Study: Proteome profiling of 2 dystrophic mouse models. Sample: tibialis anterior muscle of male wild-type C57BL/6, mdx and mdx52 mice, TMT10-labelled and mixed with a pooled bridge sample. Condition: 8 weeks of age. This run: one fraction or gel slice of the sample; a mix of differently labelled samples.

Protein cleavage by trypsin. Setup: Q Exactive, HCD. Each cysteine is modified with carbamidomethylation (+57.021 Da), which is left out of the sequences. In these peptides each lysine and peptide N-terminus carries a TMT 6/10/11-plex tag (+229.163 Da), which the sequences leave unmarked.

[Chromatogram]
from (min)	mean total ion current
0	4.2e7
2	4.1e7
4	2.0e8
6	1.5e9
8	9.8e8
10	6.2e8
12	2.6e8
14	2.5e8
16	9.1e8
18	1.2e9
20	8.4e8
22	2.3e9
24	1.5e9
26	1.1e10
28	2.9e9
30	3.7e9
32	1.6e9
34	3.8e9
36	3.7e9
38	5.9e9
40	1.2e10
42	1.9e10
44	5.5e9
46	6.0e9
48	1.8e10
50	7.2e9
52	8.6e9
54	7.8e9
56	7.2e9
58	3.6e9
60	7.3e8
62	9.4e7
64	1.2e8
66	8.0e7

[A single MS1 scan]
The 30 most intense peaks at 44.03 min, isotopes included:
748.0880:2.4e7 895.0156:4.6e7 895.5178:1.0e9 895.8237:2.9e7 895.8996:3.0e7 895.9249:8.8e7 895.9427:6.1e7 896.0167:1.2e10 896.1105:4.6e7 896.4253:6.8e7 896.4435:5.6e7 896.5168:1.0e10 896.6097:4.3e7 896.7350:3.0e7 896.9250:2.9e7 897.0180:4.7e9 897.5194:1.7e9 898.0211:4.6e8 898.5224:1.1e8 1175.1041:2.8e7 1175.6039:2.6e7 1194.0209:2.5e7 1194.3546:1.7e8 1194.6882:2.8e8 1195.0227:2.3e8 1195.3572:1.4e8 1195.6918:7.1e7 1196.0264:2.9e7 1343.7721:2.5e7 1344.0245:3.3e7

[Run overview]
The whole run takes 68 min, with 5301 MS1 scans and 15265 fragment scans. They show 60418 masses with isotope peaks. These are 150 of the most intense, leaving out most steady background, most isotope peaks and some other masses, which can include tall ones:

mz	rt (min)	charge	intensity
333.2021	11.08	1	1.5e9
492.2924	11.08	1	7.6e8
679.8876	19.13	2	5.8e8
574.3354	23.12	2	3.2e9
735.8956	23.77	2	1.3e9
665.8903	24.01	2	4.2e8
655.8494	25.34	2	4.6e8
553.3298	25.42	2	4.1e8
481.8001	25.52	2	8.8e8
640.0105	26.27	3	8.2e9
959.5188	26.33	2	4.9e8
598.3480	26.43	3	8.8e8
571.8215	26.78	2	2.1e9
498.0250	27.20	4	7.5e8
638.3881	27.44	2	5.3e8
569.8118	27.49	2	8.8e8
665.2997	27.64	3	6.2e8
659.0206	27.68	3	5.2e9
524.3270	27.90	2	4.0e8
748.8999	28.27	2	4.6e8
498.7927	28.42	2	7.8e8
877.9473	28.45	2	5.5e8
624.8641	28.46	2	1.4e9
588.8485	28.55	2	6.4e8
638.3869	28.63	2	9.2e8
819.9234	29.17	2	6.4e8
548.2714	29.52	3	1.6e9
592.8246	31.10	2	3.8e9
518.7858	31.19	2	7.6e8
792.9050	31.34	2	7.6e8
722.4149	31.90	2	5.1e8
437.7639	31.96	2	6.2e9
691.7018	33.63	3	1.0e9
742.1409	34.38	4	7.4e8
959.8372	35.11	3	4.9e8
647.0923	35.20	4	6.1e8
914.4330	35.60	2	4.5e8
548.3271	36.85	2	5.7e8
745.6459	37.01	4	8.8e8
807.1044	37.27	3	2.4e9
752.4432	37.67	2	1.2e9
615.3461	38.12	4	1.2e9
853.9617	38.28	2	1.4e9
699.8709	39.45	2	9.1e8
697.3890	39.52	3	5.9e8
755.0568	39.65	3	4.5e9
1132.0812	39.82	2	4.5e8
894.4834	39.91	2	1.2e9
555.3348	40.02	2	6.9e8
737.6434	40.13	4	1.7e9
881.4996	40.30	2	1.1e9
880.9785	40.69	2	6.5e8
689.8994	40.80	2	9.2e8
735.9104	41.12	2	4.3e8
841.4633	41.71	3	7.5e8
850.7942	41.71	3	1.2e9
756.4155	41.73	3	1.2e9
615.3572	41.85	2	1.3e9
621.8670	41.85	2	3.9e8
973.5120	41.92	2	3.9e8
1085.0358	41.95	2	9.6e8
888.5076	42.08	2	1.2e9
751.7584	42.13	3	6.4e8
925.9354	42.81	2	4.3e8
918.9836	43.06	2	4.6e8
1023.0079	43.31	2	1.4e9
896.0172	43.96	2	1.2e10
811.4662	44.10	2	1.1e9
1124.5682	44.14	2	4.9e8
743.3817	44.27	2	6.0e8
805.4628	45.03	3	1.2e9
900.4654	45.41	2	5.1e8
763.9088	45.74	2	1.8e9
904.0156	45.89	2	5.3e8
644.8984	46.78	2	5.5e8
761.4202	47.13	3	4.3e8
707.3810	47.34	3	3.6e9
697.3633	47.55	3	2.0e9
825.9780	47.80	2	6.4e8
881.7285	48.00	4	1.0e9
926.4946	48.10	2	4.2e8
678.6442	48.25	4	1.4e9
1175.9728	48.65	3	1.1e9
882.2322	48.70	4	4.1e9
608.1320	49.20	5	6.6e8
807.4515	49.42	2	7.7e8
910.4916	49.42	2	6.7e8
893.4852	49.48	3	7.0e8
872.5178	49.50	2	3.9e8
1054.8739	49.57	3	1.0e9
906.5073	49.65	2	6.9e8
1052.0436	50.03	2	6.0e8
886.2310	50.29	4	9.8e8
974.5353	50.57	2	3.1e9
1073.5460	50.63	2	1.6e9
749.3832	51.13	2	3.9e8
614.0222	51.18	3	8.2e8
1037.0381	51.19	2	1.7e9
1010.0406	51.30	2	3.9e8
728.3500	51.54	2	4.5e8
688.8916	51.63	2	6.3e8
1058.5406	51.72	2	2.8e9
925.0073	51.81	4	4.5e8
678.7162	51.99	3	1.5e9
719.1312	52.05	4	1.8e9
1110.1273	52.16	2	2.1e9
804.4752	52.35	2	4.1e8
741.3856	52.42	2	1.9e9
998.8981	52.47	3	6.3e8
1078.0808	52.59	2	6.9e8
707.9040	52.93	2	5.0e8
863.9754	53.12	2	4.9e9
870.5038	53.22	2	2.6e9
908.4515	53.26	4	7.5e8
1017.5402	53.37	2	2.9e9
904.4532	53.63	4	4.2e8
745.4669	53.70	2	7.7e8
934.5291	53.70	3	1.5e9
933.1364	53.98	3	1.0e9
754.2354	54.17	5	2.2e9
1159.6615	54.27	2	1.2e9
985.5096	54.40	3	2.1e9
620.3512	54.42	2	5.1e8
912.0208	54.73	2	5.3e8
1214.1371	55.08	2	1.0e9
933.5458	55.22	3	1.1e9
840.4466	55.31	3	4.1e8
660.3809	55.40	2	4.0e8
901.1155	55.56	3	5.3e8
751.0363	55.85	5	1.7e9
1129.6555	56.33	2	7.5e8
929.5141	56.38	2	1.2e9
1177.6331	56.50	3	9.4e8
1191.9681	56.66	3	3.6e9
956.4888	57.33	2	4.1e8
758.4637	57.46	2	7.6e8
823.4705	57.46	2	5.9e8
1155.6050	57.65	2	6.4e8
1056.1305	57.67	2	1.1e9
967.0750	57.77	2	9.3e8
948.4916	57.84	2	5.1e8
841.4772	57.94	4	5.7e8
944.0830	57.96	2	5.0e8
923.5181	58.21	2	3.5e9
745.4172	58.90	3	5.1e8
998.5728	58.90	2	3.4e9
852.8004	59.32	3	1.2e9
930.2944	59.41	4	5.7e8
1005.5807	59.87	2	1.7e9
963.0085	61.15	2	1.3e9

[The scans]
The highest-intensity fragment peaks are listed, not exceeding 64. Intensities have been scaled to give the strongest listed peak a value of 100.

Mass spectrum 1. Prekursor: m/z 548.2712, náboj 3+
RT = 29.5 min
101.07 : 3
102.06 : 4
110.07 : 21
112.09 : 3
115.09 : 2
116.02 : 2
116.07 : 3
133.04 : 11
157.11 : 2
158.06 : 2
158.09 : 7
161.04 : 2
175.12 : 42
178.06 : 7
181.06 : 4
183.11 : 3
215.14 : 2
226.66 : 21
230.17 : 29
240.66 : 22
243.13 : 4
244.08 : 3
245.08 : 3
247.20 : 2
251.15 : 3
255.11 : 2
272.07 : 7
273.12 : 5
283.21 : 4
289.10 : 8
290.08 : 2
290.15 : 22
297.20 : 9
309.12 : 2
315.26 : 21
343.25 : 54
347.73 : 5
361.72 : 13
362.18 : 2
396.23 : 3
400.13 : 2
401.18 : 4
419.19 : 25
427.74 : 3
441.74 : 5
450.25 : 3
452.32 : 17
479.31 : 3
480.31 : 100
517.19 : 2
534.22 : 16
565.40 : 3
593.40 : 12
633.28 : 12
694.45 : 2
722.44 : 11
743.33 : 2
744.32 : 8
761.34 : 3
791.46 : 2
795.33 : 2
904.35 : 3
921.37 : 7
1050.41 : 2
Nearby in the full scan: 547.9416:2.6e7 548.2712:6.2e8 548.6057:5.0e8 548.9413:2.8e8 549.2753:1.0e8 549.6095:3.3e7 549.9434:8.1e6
What each peak is: 175.12 [y1 +R], 290.15 [y2 +D], 419.19 [y3 +E], 534.22 [y4 +D], 633.28 [y5 +V], 761.34 [y6 +Q], 921.37 [y7 +C], 1050.41 [y8 +E], 343.25 [b1 +I], 480.31 [b2 +H], 240.66 [b2++], 593.40 [b3 +L], 297.20 [b3++], 722.44 [b4 +E], 361.72 [b4++], 441.74 [b5++ +C], 157.11 [y1-H2O], 158.09 [y1-NH3], 273.12 [y2-NH3], 401.18 [y3-H2O], 517.19 [y4-NH3], 743.33 [y6-H2O], 744.32 [y6-NH3], 904.35 [y7-NH3], 315.26 [a1], 452.32 [a2], 565.40 [a3], 694.45 [a4], 215.14 [int(LE-CO)], 243.13 [int(LE)], 245.08 [int(DE)], 251.15 [int(HL)], 272.07 [int(EC-H2O)], 289.10 [int(CQ)], 290.08 [int(EC)], 101.07 [immonium Q], 102.06 [immonium E], 110.07 [immonium H], 112.09 [immonium R-NH3], 133.04 [immonium C(cam)], 230.17 [cleaved tag]
Peptide: IHLECQVDEDR
Assignment confidence: probable
From: Titin (Ttn, A2ASS6)

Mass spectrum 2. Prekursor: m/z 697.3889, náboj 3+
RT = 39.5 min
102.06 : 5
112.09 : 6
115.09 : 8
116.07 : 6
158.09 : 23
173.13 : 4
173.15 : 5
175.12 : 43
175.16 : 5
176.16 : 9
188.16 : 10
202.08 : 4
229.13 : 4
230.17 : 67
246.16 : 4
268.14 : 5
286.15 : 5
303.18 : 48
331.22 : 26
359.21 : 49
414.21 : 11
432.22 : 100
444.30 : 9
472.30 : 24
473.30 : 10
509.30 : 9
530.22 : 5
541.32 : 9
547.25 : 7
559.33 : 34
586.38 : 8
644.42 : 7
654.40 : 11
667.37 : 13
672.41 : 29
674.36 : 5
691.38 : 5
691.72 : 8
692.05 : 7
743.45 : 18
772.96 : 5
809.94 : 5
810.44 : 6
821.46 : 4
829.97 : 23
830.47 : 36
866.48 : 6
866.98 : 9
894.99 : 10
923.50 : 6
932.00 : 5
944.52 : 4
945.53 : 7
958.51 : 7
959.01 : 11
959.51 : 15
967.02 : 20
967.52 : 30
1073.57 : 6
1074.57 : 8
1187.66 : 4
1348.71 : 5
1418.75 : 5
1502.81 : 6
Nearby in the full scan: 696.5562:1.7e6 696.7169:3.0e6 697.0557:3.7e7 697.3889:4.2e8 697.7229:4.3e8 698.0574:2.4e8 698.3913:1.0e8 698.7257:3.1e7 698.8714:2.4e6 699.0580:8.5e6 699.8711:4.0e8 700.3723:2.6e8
What each peak is: 175.12 [y1 +R], 246.16 [y2 +A], 303.18 [y3 +G], 432.22 [y4 +E], 547.25 [y5 +D], 509.30 [y7++ +LK], 674.36 [y10++ +SNE], 1418.75 [y11 +A], 809.94 [y13++ +SL], 866.48 [y14++ +L], 359.21 [b1 +E], 472.30 [b2 +L], 559.33 [b3 +S], 672.41 [b4 +L], 743.45 [b5 +A], 944.52 [b7 +SN], 1073.57 [b8 +E], 829.97 [b11++ +LKD], 158.09 [y1-NH3], 229.13 [y2-NH3], 286.15 [y3-NH3], 414.21 [y4-H2O], 530.22 [y5-NH3], 541.32 [b3-H2O], 654.40 [b4-H2O], 821.46 [b11-NH3++], 331.22 [a1], 444.30 [a2], 644.42 [a4], 691.38 [p-H2O+++], 202.08 [int(SN)], 473.30 [int(KD)], 586.38 [int(LKD)], 102.06 [immonium E], 112.09 [immonium R-NH3], 230.17 [cleaved tag], 691.72 [p-H2O+++ 13C], 810.44 [y13++ 13C], 830.47 [b11++ 13C], 866.98 [y14++ 13C], 1074.57 [b8 13C]
Peptide: ELSLASNELKDEGAR
Assignment confidence: secure
From: Ribonuclease inhibitor (Rnh1, Q91VI7)

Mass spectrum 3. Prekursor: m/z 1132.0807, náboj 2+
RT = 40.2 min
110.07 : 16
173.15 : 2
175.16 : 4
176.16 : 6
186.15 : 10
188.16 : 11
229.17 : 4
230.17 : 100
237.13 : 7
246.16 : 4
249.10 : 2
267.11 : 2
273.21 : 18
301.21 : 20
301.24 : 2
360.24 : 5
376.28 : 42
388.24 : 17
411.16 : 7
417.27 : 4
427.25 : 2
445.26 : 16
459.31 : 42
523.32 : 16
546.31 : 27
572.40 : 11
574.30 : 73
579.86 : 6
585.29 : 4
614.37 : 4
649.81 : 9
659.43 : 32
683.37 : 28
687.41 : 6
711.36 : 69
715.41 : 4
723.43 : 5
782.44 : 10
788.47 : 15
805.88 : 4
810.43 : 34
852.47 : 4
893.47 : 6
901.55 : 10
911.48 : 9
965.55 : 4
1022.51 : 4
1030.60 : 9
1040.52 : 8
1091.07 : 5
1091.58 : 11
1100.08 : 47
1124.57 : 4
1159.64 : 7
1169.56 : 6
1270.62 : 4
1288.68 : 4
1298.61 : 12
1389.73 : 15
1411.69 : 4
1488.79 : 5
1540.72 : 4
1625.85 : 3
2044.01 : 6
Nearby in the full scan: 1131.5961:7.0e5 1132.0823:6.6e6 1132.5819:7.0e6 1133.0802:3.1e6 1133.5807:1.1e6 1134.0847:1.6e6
What each peak is: 376.28 [y1 +K], 523.32 [y2 +M[+15.9949]], 723.43 [y4 +SL], 852.47 [y5 +E], 965.55 [y6 +I], 301.21 [b1 +A], 388.24 [b2 +S], 445.26 [b3 +G], 574.30 [b4 +E], 711.36 [b5 +H], 810.43 [b6 +V], 911.48 [b7 +T], 1040.52 [b8 +E], 1169.56 [b9 +E], 585.29 [b9++], 1298.61 [b10 +E], 649.81 [b10++], 1411.69 [b11 +I], 1540.72 [b12 +E], 459.31 [y2-CH4SO], 572.40 [y3-CH4SO], 659.43 [y4-CH4SO], 788.47 [y5-CH4SO], 901.55 [y6-CH4SO], 1030.60 [y7-CH4SO], 1159.64 [y8-CH4SO], 1288.68 [y9-CH4SO], 1389.73 [y10-CH4SO], 1488.79 [y11-CH4SO], 1625.85 [y12-CH4SO], 427.25 [b3-H2O], 893.47 [b7-H2O], 1022.51 [b8-H2O], 273.21 [a1], 360.24 [a2], 417.27 [a3], 546.31 [a4], 683.37 [a5], 782.44 [a6], 1270.62 [a10], 1100.08 [p-CH4SO++], 237.13 [int(HV)], 249.10 [int(EH-H2O)], 267.11 [int(EH)], 411.16 [int(SGEH)], 110.07 [immonium H], 230.17 [cleaved tag]
Peptide: ASGEHVTEEEIESLM[+15.9949]K
Assignment confidence: secure
From: Troponin C, skeletal muscle (Tnnc2, P20801)

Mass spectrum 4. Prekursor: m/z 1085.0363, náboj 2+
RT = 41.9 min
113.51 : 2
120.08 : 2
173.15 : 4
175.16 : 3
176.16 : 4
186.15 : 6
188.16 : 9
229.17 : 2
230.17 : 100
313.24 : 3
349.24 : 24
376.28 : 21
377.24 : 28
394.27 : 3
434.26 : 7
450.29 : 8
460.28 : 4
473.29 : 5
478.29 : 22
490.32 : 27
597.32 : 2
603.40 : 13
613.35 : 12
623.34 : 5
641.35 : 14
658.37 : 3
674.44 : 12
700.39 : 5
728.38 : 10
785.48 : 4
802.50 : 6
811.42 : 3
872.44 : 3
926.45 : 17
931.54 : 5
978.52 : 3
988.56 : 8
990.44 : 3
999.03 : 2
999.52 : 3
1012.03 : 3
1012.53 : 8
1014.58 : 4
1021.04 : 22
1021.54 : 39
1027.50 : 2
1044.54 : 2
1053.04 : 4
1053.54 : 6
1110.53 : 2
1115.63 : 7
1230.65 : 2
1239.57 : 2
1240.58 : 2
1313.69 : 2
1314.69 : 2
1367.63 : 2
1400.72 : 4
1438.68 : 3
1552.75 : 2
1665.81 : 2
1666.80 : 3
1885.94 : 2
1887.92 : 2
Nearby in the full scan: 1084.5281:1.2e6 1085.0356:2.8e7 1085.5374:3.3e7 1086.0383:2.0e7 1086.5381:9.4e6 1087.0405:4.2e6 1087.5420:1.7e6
What each peak is: 376.28 [y1 +K], 490.32 [y2 +N], 603.40 [y3 +L], 674.44 [y4 +A], 802.50 [y5 +Q], 931.54 [y6 +E], 377.24 [b1 +F], 478.29 [b2 +T], 641.35 [b3 +Y], 728.38 [b4 +S], 990.44 [b6 +M[+15.9949]D], 473.29 [y2-NH3], 785.48 [y5-NH3], 1014.58 [y7-CH4SO], 1115.63 [y8-CH4SO], 1230.65 [y9-CH4SO], 460.28 [b2-H2O], 623.34 [b3-H2O], 811.42 [b5-CH4SO], 926.45 [b6-CH4SO], 1027.50 [b7-CH4SO], 349.24 [a1], 450.29 [a2], 613.35 [a3], 700.39 [a4], 1053.04 [p-CH4SO++], 120.08 [immonium F], 230.17 [cleaved tag], 1053.54 [p-CH4SO++ 13C]
Peptide: FTYSM[+15.9949]DTM[+15.9949]EQALNK
Assignment confidence: secure
From: Nebulin (Neb, A0A571BF58)

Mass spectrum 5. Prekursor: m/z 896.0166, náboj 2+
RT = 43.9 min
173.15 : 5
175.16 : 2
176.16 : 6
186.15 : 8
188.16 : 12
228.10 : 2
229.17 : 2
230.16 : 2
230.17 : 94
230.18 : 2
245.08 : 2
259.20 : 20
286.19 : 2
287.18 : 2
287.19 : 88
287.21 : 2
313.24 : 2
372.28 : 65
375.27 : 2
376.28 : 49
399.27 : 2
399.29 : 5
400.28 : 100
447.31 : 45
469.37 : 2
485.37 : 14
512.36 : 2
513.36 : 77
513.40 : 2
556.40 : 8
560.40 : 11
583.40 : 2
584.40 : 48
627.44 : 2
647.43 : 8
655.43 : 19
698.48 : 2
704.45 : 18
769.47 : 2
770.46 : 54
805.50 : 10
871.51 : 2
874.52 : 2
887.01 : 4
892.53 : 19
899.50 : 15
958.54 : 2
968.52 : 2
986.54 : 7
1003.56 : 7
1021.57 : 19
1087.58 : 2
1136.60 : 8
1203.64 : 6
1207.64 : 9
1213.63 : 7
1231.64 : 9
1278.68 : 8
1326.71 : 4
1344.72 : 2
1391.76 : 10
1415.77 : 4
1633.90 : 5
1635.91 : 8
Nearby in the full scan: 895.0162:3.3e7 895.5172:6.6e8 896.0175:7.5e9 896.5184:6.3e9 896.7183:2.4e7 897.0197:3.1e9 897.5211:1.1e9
What each peak is: 376.28 [y1 +K], 447.31 [y2 +A], 560.40 [y3 +I], 647.43 [y4 +S], 704.45 [y5 +G], 805.50 [y6 +T], 892.53 [y7 +S], 1021.57 [y8 +E], 1136.60 [y9 +D], 1207.64 [y10 +A], 1278.68 [y11 +A], 1391.76 [y12 +L], 287.19 [b1 +G], 400.28 [b2 +I], 513.36 [b3 +L], 584.40 [b4 +A], 655.43 [b5 +A], 770.46 [b6 +D], 899.50 [b7 +E], 986.54 [b8 +S], 1087.58 [b9 +T], 1231.64 [b11 +GS], 1344.72 [b12 +I], 1415.77 [b13 +A], 874.52 [y7-H2O], 1003.56 [y8-H2O], 968.52 [b8-H2O], 1213.63 [b11-H2O], 1326.71 [b12-H2O], 259.20 [a1], 372.28 [a2], 485.37 [a3], 556.40 [a4], 627.44 [a5], 871.51 [a7], 958.54 [a8], 1203.64 [a11], 887.01 [p-H2O++], 245.08 [int(DE)], 230.17 [cleaved tag]
Peptide: GILAADESTGSIAK
Assignment confidence: secure
From: Fructose-bisphosphate aldolase A (Aldoa, P05064)

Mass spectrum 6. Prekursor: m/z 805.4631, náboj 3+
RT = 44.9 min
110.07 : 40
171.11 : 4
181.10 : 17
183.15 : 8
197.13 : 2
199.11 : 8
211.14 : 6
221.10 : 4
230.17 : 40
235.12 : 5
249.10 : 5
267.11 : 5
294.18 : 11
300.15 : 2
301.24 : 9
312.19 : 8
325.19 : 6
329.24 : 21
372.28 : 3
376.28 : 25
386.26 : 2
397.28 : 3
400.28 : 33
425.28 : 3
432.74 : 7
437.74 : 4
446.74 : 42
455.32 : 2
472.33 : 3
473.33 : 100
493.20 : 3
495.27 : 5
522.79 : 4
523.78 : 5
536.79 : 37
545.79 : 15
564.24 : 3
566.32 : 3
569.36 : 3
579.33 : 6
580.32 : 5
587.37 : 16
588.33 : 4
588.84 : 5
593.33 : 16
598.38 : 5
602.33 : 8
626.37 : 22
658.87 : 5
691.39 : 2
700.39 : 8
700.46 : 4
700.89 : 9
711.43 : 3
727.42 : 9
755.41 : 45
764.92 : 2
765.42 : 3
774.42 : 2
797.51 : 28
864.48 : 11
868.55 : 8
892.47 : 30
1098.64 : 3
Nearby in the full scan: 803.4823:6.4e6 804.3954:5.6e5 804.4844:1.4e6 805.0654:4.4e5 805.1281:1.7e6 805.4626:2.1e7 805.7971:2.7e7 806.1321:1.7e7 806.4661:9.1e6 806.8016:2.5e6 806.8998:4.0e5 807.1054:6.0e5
What each peak is: 376.28 [y1 +K], 473.33 [y2 +P], 587.37 [y3 +N], 700.46 [y4 +L], 797.51 [y5 +P], 868.55 [y6 +A], 1098.64 [y8 +TE], 329.24 [b1 +V], 400.28 [b2 +A], 626.37 [b4 +PE], 755.41 [b5 +E], 892.47 [b6 +H], 446.74 [b6++], 495.27 [b7++ +P], 545.79 [b8++ +T], 602.33 [b9++ +L], 658.87 [b10++ +L], 455.32 [y2-H2O], 569.36 [y3-H2O], 437.74 [b6-H2O++], 536.79 [b8-H2O++], 593.33 [b9-H2O++], 700.39 [b11-H2O++], 764.92 [b12-H2O++], 301.24 [a1], 372.28 [a2], 598.38 [a4], 727.42 [a5], 864.48 [a6], 171.11 [int(PT-CO)], 181.10 [int(PT-H2O)], 183.15 [int(PL-CO)], 199.11 [int(PT)], 211.14 [int(PL)], 235.12 [int(HP)], 249.10 [int(EH-H2O)], 267.11 [int(EH)], 294.18 [int(PTL-H2O)], 312.19 [int(PTL)], 325.19 [int(PLN)], 425.28 [int(PTLL)], 493.20 [int(PEEH)], 110.07 [immonium H], 230.17 [cleaved tag], 700.89 [b11-H2O++ 13C], 765.42 [b12-H2O++ 13C]
Peptide: VAPEEHPTLLTEAPLNPK
Assignment confidence: secure
From: Actin, alpha skeletal muscle (Acta1, P68134) (or a close relative)

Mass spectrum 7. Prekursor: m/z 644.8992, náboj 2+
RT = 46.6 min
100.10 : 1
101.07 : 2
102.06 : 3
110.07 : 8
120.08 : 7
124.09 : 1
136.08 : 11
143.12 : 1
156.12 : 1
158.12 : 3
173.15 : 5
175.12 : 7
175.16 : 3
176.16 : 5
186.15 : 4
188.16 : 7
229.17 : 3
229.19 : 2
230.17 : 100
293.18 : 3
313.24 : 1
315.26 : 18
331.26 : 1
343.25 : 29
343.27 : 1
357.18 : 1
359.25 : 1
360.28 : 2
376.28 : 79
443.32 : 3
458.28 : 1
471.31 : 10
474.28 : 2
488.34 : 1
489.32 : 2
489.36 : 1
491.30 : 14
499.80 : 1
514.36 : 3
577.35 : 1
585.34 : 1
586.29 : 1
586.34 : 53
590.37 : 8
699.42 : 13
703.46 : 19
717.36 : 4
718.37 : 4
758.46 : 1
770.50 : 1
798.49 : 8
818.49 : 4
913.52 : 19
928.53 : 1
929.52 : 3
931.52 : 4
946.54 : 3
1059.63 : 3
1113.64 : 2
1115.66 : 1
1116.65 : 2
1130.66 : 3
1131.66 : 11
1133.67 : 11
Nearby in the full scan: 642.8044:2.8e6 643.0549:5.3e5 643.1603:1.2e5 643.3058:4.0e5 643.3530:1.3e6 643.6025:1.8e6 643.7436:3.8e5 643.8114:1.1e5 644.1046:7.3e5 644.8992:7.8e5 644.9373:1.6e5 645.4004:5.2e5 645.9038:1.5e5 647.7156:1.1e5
What each peak is: 376.28 [y1 +K], 491.30 [y2 +D], 590.37 [y3 +V], 703.46 [y4 +L], 818.49 [y5 +D], 946.54 [y6 +Q], 343.25 [b1 +L], 471.31 [b2 +Q], 586.34 [b3 +D], 699.42 [b4 +L], 798.49 [b5 +V], 913.52 [b6 +D], 359.25 [y1-NH3], 474.28 [y2-NH3], 928.53 [y6-H2O], 929.52 [y6-NH3], 315.26 [a1], 443.32 [a2], 770.50 [a5], 357.18 [int(QDL)], 101.07 [immonium Q], 230.17 [cleaved tag]
Peptide: LQDLVDK
Assignment confidence: secure
From: Myosin-4 (Myh4, Q5SX39) (or a close relative)

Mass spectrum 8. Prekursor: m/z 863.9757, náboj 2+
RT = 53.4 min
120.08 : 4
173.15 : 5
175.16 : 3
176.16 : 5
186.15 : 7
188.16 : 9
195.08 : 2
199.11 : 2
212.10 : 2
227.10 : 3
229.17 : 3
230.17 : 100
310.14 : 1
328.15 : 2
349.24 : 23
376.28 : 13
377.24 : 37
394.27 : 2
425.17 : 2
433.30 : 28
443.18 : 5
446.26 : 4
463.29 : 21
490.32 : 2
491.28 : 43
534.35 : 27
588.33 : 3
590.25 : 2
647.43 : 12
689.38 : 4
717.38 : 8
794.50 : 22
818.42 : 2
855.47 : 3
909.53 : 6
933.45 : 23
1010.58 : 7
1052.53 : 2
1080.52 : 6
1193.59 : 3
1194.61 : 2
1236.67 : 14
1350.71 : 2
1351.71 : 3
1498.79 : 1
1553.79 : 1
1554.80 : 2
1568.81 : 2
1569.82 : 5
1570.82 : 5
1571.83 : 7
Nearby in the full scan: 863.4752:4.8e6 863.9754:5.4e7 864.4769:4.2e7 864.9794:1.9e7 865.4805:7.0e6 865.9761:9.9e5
What each peak is: 376.28 [y1 +K], 433.30 [y2 +G], 534.35 [y3 +T], 647.43 [y4 +L], 794.50 [y5 +F], 909.53 [y6 +D], 1010.58 [y7 +T], 1236.67 [y9 +PE], 1350.71 [y10 +N], 377.24 [b1 +F], 491.28 [b2 +N], 588.33 [b3 +P], 717.38 [b4 +E], 818.42 [b5 +T], 933.45 [b6 +D], 1080.52 [b7 +F], 446.26 [y6-H2O++], 349.24 [a1], 463.29 [a2], 689.38 [a4], 1052.53 [a7], 855.47 [p-NH3++], 199.11 [int(PE-CO)], 212.10 [int(NP)], 227.10 [int(PE)], 310.14 [int(PET-H2O)], 328.15 [int(PET)], 443.18 [int(PETD)], 590.25 [int(PETDF)], 120.08 [immonium F], 230.17 [cleaved tag], 1351.71 [y10 13C]
Peptide: FNPETDFLTGK
Assignment confidence: secure
From: Aconitate hydratase, mitochondrial (Aco2, Q99KI0)

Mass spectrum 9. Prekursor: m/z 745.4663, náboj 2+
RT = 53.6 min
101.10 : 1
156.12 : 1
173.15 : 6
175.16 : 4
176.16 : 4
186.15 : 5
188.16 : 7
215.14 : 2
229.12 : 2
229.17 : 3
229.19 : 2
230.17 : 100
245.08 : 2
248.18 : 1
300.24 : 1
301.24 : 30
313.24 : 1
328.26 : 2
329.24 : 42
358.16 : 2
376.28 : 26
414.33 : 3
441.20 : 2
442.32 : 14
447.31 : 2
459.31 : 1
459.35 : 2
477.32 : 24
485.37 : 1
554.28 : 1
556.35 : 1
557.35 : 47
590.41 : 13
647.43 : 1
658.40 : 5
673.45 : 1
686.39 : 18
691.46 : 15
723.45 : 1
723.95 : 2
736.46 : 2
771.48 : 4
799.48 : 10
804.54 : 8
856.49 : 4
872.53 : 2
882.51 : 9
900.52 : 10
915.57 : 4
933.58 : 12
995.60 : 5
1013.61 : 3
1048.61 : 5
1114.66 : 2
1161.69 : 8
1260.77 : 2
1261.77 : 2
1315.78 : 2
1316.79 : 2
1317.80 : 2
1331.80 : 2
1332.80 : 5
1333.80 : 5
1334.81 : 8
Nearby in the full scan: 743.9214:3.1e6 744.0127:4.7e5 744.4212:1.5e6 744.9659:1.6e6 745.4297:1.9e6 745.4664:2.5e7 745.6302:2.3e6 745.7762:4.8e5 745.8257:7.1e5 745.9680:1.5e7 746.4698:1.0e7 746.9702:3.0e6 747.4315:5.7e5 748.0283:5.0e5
What each peak is: 376.28 [y1 +K], 477.32 [y2 +T], 590.41 [y3 +L], 691.46 [y4 +T], 804.54 [y5 +L], 933.58 [y6 +E], 1048.61 [y7 +D], 1161.69 [y8 +L], 329.24 [b1 +V], 442.32 [b2 +L], 557.35 [b3 +D], 686.39 [b4 +E], 799.48 [b5 +L], 900.52 [b6 +T], 1013.61 [b7 +L], 1114.66 [b8 +T], 459.31 [y2-H2O], 673.45 [y4-H2O], 915.57 [y6-H2O], 882.51 [b6-H2O], 995.60 [b7-H2O], 301.24 [a1], 414.33 [a2], 658.40 [a4], 771.48 [a5], 872.53 [a6], 736.46 [p-H2O++], 215.14 [int(LT)], 229.12 [int(LD)], 245.08 [int(DE)], 358.16 [int(LDE)], 230.17 [cleaved tag]
Peptide: VLDELTLTK
Assignment confidence: secure
From: Keratin, type I cytoskeletal 10 (KRT10, P13645, Homo sapiens) (or a close relative), a common contaminant

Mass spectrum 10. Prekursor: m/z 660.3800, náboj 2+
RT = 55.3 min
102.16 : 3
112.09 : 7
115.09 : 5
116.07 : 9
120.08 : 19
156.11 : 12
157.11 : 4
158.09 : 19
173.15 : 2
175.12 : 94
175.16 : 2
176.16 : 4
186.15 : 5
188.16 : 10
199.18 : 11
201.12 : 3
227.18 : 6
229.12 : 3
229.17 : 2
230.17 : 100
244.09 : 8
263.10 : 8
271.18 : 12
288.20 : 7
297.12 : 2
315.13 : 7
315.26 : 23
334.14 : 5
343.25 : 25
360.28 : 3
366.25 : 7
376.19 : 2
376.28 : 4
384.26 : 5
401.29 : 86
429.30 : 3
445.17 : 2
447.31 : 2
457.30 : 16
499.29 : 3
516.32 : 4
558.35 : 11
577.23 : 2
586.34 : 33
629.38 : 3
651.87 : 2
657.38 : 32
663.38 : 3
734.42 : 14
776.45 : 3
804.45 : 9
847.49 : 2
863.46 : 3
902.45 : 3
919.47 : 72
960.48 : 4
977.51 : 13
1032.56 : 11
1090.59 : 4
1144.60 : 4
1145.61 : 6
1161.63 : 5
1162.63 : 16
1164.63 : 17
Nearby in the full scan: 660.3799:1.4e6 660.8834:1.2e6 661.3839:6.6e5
What each peak is: 175.12 [y1 +R], 288.20 [y2 +L], 401.29 [y3 +L], 516.32 [y4 +D], 663.38 [y5 +F], 734.42 [y6 +A], 863.46 [y7 +E], 977.51 [y8 +N], 343.25 [b1 +I], 457.30 [b2 +N], 586.34 [b3 +E], 657.38 [b4 +A], 804.45 [b5 +F], 919.47 [b6 +D], 1032.56 [b7 +L], 157.11 [y1-H2O], 158.09 [y1-NH3], 271.18 [y2-NH3], 384.26 [y3-NH3], 499.29 [y4-NH3], 960.48 [y8-NH3], 902.45 [b6-NH3], 315.26 [a1], 429.30 [a2], 558.35 [a3], 629.38 [a4], 776.45 [a5], 651.87 [p-NH3++], 199.18 [int(LL-CO)], 201.12 [int(DL-CO)], 227.18 [int(LL)], 229.12 [int(DL)], 244.09 [int(NE)], 263.10 [int(FD)], 297.12 [int(NEA-H2O)], 315.13 [int(NEA)], 334.14 [int(AFD)], 376.19 [int(FDL)], 112.09 [immonium R-NH3], 120.08 [immonium F], 230.17 [cleaved tag]
Peptide: INEAFDLLR
Assignment confidence: secure
From: Alcohol dehydrogenase 1 (Adh1, P00329)

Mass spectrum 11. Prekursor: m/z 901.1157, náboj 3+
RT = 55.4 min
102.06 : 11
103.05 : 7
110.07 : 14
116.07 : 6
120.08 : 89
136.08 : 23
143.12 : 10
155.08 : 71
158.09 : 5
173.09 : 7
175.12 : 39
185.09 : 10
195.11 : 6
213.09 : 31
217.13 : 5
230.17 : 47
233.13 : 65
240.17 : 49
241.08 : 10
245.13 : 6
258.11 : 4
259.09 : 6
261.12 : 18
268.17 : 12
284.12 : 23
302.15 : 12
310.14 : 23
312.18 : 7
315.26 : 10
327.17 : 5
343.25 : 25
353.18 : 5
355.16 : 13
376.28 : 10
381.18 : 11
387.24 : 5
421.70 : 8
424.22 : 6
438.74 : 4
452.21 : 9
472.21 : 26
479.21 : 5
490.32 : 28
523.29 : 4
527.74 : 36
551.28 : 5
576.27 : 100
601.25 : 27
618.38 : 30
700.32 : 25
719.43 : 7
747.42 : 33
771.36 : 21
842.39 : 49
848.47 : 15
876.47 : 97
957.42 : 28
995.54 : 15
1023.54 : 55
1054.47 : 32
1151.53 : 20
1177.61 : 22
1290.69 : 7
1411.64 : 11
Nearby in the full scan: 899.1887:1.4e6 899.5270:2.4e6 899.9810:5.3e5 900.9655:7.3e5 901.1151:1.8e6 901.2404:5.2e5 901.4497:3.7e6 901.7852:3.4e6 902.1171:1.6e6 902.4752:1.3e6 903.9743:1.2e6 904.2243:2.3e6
What each peak is: 175.12 [y1 +R], 312.18 [y2 +H], 472.21 [y3 +C], 601.25 [y4 +E], 700.32 [y5 +V], 771.36 [y6 +A], 842.39 [y7 +A], 421.70 [y7++], 957.42 [y8 +D], 479.21 [y8++], 1054.47 [y9 +P], 527.74 [y9++], 1151.53 [y10 +P], 576.27 [y10++], 1411.64 [y12 +PY], 343.25 [b1 +L], 490.32 [b2 +F], 618.38 [b3 +Q], 747.42 [b4 +E], 876.47 [b5 +E], 1023.54 [b6 +F], 1177.61 [b8 +PG], 1290.69 [b9 +I], 158.09 [y1-NH3], 315.26 [a1], 719.43 [a4], 848.47 [a5], 995.54 [a6], 155.08 [int(PG)], 185.09 [int(PD-CO)], 195.11 [int(PP)], 213.09 [int(PD)], 217.13 [int(FP-CO)], 233.13 [int(PY-CO)], 241.08 [int(EE-H2O)], 245.13 [int(FP)], 258.11 [int(QE)], 259.09 [int(EE)], 261.12 [int(PY)], 268.17 [int(PGI)], 284.12 [int(PDA)], 302.15 [int(FPG)], 310.14 [int(PPD)], 355.16 [int(PDAA)], 381.18 [int(PPDA)], 452.21 [int(PPDAA)], 551.28 [int(PPDAAV)], 102.06 [immonium E], 110.07 [immonium H], 120.08 [immonium F], 136.08 [immonium Y], 230.17 [cleaved tag]
Peptide: LFQEEFPGIPYPPDAAVECHR
Assignment confidence: secure
From: Hemopexin (Hpx, Q91X72)

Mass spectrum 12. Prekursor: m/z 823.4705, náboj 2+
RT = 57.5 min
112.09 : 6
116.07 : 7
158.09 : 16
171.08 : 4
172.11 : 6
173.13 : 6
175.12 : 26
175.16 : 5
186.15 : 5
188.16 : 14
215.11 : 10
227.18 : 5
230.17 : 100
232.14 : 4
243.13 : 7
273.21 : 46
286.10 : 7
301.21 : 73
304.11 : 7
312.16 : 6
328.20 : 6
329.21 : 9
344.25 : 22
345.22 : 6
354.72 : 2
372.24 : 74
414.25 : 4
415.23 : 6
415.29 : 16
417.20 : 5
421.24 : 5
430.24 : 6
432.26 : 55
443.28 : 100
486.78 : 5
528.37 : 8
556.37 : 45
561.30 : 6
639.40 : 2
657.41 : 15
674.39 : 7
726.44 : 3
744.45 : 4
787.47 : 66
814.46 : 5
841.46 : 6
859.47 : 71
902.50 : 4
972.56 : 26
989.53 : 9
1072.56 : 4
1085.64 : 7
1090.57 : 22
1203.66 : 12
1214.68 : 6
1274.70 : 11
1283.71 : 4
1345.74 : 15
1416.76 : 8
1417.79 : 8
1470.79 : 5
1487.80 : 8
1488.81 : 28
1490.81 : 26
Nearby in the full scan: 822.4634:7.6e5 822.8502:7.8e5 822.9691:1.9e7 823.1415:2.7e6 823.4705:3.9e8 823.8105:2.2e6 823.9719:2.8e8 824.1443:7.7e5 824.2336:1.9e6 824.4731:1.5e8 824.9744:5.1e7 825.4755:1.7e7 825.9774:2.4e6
What each peak is: 175.12 [y1 +R], 232.14 [y2 +G], 345.22 [y3 +L], 432.26 [y4 +S], 561.30 [y5 +E], 674.39 [y6 +L], 787.47 [y7 +L], 902.50 [y8 +D], 989.53 [y9 +S], 1090.57 [y10 +T], 1203.66 [y11 +I], 1274.70 [y12 +A], 1345.74 [y13 +A], 301.21 [b1 +A], 372.24 [b2 +A], 443.28 [b3 +A], 556.37 [b4 +I], 657.41 [b5 +T], 744.45 [b6 +S], 859.47 [b7 +D], 972.56 [b8 +L], 1085.64 [b9 +L], 1214.68 [b10 +E], 158.09 [y1-NH3], 215.11 [y2-NH3], 328.20 [y3-NH3], 414.25 [y4-H2O], 415.23 [y4-NH3], 1072.56 [y10-H2O], 639.40 [b5-H2O], 726.44 [b6-H2O], 841.46 [b7-H2O], 1283.71 [b11-H2O], 273.21 [a1], 344.25 [a2], 415.29 [a3], 528.37 [a4], 814.46 [p-H2O++], 227.18 [int(LL)], 243.13 [int(LE)], 286.10 [int(TSD-H2O)], 304.11 [int(TSD)], 417.20 [int(ITSD)], 112.09 [immonium R-NH3], 230.17 [cleaved tag]
Peptide: AAAITSDLLESLGR
Assignment confidence: secure
From: Periostin (Postn, Q62009)

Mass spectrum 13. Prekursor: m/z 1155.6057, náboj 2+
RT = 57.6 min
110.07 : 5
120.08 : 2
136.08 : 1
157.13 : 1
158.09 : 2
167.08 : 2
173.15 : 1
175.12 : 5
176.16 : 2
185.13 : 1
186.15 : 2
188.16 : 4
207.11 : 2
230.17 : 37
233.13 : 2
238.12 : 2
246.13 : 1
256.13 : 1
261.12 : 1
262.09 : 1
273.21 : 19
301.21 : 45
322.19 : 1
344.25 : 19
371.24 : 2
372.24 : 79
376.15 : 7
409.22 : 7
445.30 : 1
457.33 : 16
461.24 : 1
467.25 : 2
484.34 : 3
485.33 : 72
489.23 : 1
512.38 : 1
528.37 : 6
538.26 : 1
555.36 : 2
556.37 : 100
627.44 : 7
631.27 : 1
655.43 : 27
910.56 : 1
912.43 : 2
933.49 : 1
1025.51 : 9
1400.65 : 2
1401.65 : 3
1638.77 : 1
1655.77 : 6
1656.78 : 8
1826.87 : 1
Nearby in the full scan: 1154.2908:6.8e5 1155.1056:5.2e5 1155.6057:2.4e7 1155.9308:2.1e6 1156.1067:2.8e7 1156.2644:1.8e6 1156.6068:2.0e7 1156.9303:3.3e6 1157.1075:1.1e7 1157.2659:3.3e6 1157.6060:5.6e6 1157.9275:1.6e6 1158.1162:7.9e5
What each peak is: 175.12 [y1 +R], 322.19 [y2 +F], 409.22 [y3 +S], 538.26 [y4 +E], 912.43 [y7 +TCL], 1025.51 [y8 +I], 1400.65 [y11 +PYD], 1655.77 [y14 +PSA], 301.21 [b1 +A], 372.24 [b2 +A], 485.33 [b3 +I], 556.37 [b4 +A], 655.43 [b5 +V], 910.56 [b8 +PSA], 158.09 [y1-NH3], 273.21 [a1], 344.25 [a2], 457.33 [a3], 528.37 [a4], 627.44 [a5], 157.13 [int(AI-CO)], 185.13 [int(AI)], 233.13 [int(PY-CO)], 238.12 [int(PSA-H2O)], 256.13 [int(PSA)], 261.12 [int(PY)], 262.09 [int(TC)], 376.15 [int(PYD)], 489.23 [int(PYDI)], 631.27 [int(PSAPYD)], 120.08 [immonium F], 136.08 [immonium Y], 230.17 [cleaved tag], 1401.65 [y11 13C], 1656.78 [y14 13C]
Peptide: AAIAVPSAPYDITCLESFR
Assignment confidence: secure
From: a variant or close relative of Myomesin-1 (Myom1, Q62234)

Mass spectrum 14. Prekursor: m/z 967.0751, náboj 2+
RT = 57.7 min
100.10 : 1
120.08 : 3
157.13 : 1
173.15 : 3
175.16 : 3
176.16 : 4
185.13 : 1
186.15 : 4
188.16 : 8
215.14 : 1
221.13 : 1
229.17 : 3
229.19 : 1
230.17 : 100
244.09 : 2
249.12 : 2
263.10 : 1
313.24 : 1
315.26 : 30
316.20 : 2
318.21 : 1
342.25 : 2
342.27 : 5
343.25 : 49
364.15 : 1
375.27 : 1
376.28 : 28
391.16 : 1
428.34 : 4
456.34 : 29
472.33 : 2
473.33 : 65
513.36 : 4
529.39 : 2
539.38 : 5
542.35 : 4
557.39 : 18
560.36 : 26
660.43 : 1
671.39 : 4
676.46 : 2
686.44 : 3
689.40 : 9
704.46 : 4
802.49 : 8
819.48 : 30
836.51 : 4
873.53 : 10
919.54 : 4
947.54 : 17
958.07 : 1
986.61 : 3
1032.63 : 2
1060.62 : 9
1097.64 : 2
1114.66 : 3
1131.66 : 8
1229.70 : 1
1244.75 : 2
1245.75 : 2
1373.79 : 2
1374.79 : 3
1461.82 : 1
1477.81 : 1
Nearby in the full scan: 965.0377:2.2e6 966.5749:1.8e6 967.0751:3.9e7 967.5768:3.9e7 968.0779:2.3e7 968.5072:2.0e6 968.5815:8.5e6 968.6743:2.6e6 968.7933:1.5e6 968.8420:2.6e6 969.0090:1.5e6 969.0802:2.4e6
What each peak is: 376.28 [y1 +K], 473.33 [y2 +P], 560.36 [y3 +S], 689.40 [y4 +E], 802.49 [y5 +L], 873.53 [y6 +A], 986.61 [y7 +L], 1114.66 [y8 +Q], 1229.70 [y9 +D], 1477.81 [y11 +TF], 343.25 [b1 +I], 456.34 [b2 +L], 557.39 [b3 +T], 704.46 [b4 +F], 819.48 [b5 +D], 947.54 [b6 +Q], 1060.62 [b7 +L], 1131.66 [b8 +A], 1244.75 [b9 +L], 1373.79 [b10 +E], 542.35 [y3-H2O], 671.39 [y4-H2O], 1097.64 [y8-NH3], 539.38 [b3-H2O], 686.44 [b4-H2O], 315.26 [a1], 428.34 [a2], 529.39 [a3], 676.46 [a4], 919.54 [a6], 1032.63 [a7], 958.07 [p-H2O++], 157.13 [int(LA-CO)], 185.13 [int(LA)], 215.14 [int(LT)], 221.13 [int(TF-CO)], 244.09 [int(DQ)], 249.12 [int(TF)], 263.10 [int(FD)], 364.15 [int(TFD)], 391.16 [int(FDQ)], 120.08 [immonium F], 230.17 [cleaved tag], 1245.75 [b9 13C], 1374.79 [b10 13C]
Peptide: ILTFDQLALESPK
Assignment confidence: secure
From: Large ribosomal subunit protein eL18 (Rpl18, P35980)

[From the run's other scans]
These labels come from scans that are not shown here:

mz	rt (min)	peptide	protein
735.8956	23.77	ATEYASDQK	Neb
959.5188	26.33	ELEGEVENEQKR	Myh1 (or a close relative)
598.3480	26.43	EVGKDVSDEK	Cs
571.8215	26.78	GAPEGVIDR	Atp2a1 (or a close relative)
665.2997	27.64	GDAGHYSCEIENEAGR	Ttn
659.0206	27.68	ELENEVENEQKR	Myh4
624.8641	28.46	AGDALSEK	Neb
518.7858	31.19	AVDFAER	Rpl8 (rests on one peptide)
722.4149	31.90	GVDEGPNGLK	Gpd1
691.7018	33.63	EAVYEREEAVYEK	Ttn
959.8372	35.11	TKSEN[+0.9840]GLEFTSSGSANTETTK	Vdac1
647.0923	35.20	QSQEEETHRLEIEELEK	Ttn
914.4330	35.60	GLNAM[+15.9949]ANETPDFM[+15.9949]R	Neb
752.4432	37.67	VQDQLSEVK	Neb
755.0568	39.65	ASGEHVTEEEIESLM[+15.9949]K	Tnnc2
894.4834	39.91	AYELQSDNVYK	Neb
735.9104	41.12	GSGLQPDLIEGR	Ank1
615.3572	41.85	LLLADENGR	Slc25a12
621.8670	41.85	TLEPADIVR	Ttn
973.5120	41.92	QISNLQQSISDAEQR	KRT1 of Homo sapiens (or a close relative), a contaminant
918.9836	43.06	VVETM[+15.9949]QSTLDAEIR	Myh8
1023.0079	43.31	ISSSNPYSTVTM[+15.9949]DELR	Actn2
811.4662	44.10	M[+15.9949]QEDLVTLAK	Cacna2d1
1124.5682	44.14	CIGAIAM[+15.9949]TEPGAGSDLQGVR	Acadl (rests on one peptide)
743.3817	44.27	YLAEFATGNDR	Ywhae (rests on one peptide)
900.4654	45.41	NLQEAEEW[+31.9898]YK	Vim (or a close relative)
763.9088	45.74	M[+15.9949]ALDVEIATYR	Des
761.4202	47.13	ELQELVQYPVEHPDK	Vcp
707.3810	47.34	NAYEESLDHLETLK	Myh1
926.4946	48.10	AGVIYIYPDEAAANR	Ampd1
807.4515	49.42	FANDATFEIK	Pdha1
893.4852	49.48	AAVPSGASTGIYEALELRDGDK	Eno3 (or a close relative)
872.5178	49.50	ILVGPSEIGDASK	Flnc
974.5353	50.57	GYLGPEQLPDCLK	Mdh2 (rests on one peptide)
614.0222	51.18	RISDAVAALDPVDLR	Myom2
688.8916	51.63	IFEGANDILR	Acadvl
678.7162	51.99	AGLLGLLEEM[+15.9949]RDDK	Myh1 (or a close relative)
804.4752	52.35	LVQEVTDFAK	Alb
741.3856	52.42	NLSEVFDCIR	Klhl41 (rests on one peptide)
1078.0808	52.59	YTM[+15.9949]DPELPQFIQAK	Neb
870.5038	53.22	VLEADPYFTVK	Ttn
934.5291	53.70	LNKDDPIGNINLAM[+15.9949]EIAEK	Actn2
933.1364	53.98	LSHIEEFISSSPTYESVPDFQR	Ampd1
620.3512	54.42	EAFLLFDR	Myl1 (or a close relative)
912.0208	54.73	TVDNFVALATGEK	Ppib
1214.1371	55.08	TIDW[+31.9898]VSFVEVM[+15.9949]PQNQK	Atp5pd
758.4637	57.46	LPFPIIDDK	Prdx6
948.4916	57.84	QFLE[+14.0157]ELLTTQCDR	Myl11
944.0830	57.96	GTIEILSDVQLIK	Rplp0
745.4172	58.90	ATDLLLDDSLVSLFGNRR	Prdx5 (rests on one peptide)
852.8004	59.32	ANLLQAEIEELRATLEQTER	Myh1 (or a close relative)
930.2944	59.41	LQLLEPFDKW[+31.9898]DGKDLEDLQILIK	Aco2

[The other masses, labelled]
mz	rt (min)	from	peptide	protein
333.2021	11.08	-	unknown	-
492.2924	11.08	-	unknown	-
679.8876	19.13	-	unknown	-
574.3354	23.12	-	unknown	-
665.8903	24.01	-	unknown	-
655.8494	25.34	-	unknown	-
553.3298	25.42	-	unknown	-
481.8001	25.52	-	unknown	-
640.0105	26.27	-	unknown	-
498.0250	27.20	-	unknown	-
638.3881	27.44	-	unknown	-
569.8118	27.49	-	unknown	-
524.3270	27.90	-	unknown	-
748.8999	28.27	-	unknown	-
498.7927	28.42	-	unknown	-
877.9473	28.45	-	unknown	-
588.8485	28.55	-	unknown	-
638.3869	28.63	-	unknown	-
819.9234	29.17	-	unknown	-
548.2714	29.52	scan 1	IHLECQVDEDR	Ttn
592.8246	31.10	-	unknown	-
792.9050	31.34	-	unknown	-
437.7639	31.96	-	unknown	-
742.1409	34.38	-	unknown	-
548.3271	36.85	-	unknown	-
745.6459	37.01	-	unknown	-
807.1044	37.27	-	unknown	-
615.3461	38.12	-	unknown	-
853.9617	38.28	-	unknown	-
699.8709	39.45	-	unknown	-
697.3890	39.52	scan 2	ELSLASNELKDEGAR	Rnh1
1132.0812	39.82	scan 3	ASGEHVTEEEIESLM[+15.9949]K	Tnnc2
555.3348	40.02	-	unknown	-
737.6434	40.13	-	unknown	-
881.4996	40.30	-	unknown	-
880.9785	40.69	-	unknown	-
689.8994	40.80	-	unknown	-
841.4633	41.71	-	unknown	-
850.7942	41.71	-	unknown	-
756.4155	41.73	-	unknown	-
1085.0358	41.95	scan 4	FTYSM[+15.9949]DTM[+15.9949]EQALNK	Neb
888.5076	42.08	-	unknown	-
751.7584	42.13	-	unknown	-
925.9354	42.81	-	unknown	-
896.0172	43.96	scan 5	GILAADESTGSIAK	Aldoa
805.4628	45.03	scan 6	VAPEEHPTLLTEAPLNPK	Acta1 (or a close relative)
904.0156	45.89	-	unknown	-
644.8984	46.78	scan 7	LQDLVDK	Myh4 (or a close relative)
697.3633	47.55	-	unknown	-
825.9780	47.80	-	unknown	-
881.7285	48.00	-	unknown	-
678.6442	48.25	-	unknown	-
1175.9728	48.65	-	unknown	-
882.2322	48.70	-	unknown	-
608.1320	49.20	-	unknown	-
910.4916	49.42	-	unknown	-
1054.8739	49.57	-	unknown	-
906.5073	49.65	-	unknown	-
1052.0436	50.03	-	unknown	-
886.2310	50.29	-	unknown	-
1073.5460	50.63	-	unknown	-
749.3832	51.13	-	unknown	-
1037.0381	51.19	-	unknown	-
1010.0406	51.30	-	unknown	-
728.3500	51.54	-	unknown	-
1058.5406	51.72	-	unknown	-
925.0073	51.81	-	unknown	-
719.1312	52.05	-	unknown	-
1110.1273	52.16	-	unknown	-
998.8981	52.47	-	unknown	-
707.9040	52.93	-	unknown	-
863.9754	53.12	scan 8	FNPETDFLTGK	Aco2
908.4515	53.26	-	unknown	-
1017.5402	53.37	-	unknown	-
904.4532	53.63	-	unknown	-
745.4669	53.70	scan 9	VLDELTLTK	KRT10 of Homo sapiens (or a close relative), a contaminant
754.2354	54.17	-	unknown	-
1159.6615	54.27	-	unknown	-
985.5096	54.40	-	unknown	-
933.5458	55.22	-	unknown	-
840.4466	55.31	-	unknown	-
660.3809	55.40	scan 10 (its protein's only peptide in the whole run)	INEAFDLLR	Adh1 (rests on one peptide)
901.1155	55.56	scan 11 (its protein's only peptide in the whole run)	LFQEEFPGIPYPPDAAVECHR	Hpx (rests on one peptide)
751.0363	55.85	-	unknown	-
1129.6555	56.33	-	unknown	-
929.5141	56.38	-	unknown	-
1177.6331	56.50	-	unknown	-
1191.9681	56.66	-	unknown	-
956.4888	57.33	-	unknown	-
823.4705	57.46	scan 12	AAAITSDLLESLGR	Postn
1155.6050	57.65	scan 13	AAIAVPSAPYDITCLESFR	a variant or close relative of Myom1
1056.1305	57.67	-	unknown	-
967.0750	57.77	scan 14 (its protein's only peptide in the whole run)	ILTFDQLALESPK	Rpl18 (rests on one peptide)
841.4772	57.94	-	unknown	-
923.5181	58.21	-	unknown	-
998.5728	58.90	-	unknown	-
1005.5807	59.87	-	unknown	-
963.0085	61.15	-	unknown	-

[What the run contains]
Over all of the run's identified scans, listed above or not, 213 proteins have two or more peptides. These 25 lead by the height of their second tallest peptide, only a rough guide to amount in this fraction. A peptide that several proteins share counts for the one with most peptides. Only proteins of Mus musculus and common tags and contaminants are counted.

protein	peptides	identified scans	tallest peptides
Myosin-4 (Myh4, Q5SX39)	80	178	9.1e9 5.2e9 2.7e9
Myosin-1 (Myh1, Q5SX40)	22	67	8.2e9 3.6e9 1.5e9
Titin (Ttn, A2ASS6)	147	193	2.6e9 1.6e9 1.0e9
Alpha-actinin-2 (Actn2, Q9JI91)	8	14	1.5e9 1.4e9 1.3e7
Nebulin (Neb, A0A571BF58)	51	76	1.4e9 1.3e9 1.2e9
Aconitate hydratase, mitochondrial (Aco2, Q99KI0)	11	16	4.9e9 5.7e8 1.6e8
Actin, alpha skeletal muscle (Acta1, P68134)	11	22	1.2e9 4.8e8 2.7e8
AMP deaminase 1 (Ampd1, Q3V1D3)	8	9	1.0e9 4.2e8 1.2e8
Peptidyl-prolyl cis-trans isomerase B (Ppib, P24369)	2	2	5.3e8 3.5e8
Ribonuclease inhibitor (Rnh1, Q91VI7)	2	3	5.9e8 2.8e8
Tropomyosin alpha-1 chain (Tpm1, P58771)	19	31	3.0e8 2.6e8 2.2e8
Desmin (Des, P31001)	7	12	1.8e9 2.6e8 1.4e7
ATP synthase F(1) complex catalytic subunit beta, mitochondrial (Atp5f1b, P56480)	8	14	1.7e9 2.2e8 3.5e7
Tropomyosin beta chain (Tpm2, P58774)	9	12	3.0e8 2.0e8 1.3e8
Vimentin (Vim, P20152)	6	11	5.1e8 2.0e8 6.1e6
Fibrillin-1 (Fbn1, Q61554)	2	4	2.9e8 2.0e8
Ryanodine receptor 1 (Ryr1, E9PZQ0)	7	12	3.7e8 1.8e8 7.9e7
Keratin, type II cytoskeletal 1 (KRT1, P04264, Homo sapiens), a common contaminant	5	5	3.9e8 1.8e8 8.0e6
Myosin regulatory light chain 11 (Myl11, P97457)	16	19	5.1e8 1.5e8 5.7e7
Periostin (Postn, Q62009)	3	6	5.9e8 1.5e8 4.6e7
NADH-ubiquinone oxidoreductase 75 kDa subunit, mitochondrial (Ndufs1, Q91VD9)	4	8	1.5e8 1.3e8 5.2e7
Voltage-dependent calcium channel subunit alpha-2/delta-1 (Cacna2d1, O08532)	3	4	1.1e9 1.3e8 2.3e6
NADH dehydrogenase [ubiquinone] flavoprotein 1, mitochondrial (Ndufv1, Q91YT0)	2	5	3.2e8 1.2e8
ATP synthase F(1) complex subunit alpha, mitochondrial (Atp5f1a, Q03265)	8	10	1.8e8 9.9e7 3.9e7
Troponin C, skeletal muscle (Tnnc2, P20801)	5	17	4.5e9 9.6e7 4.6e7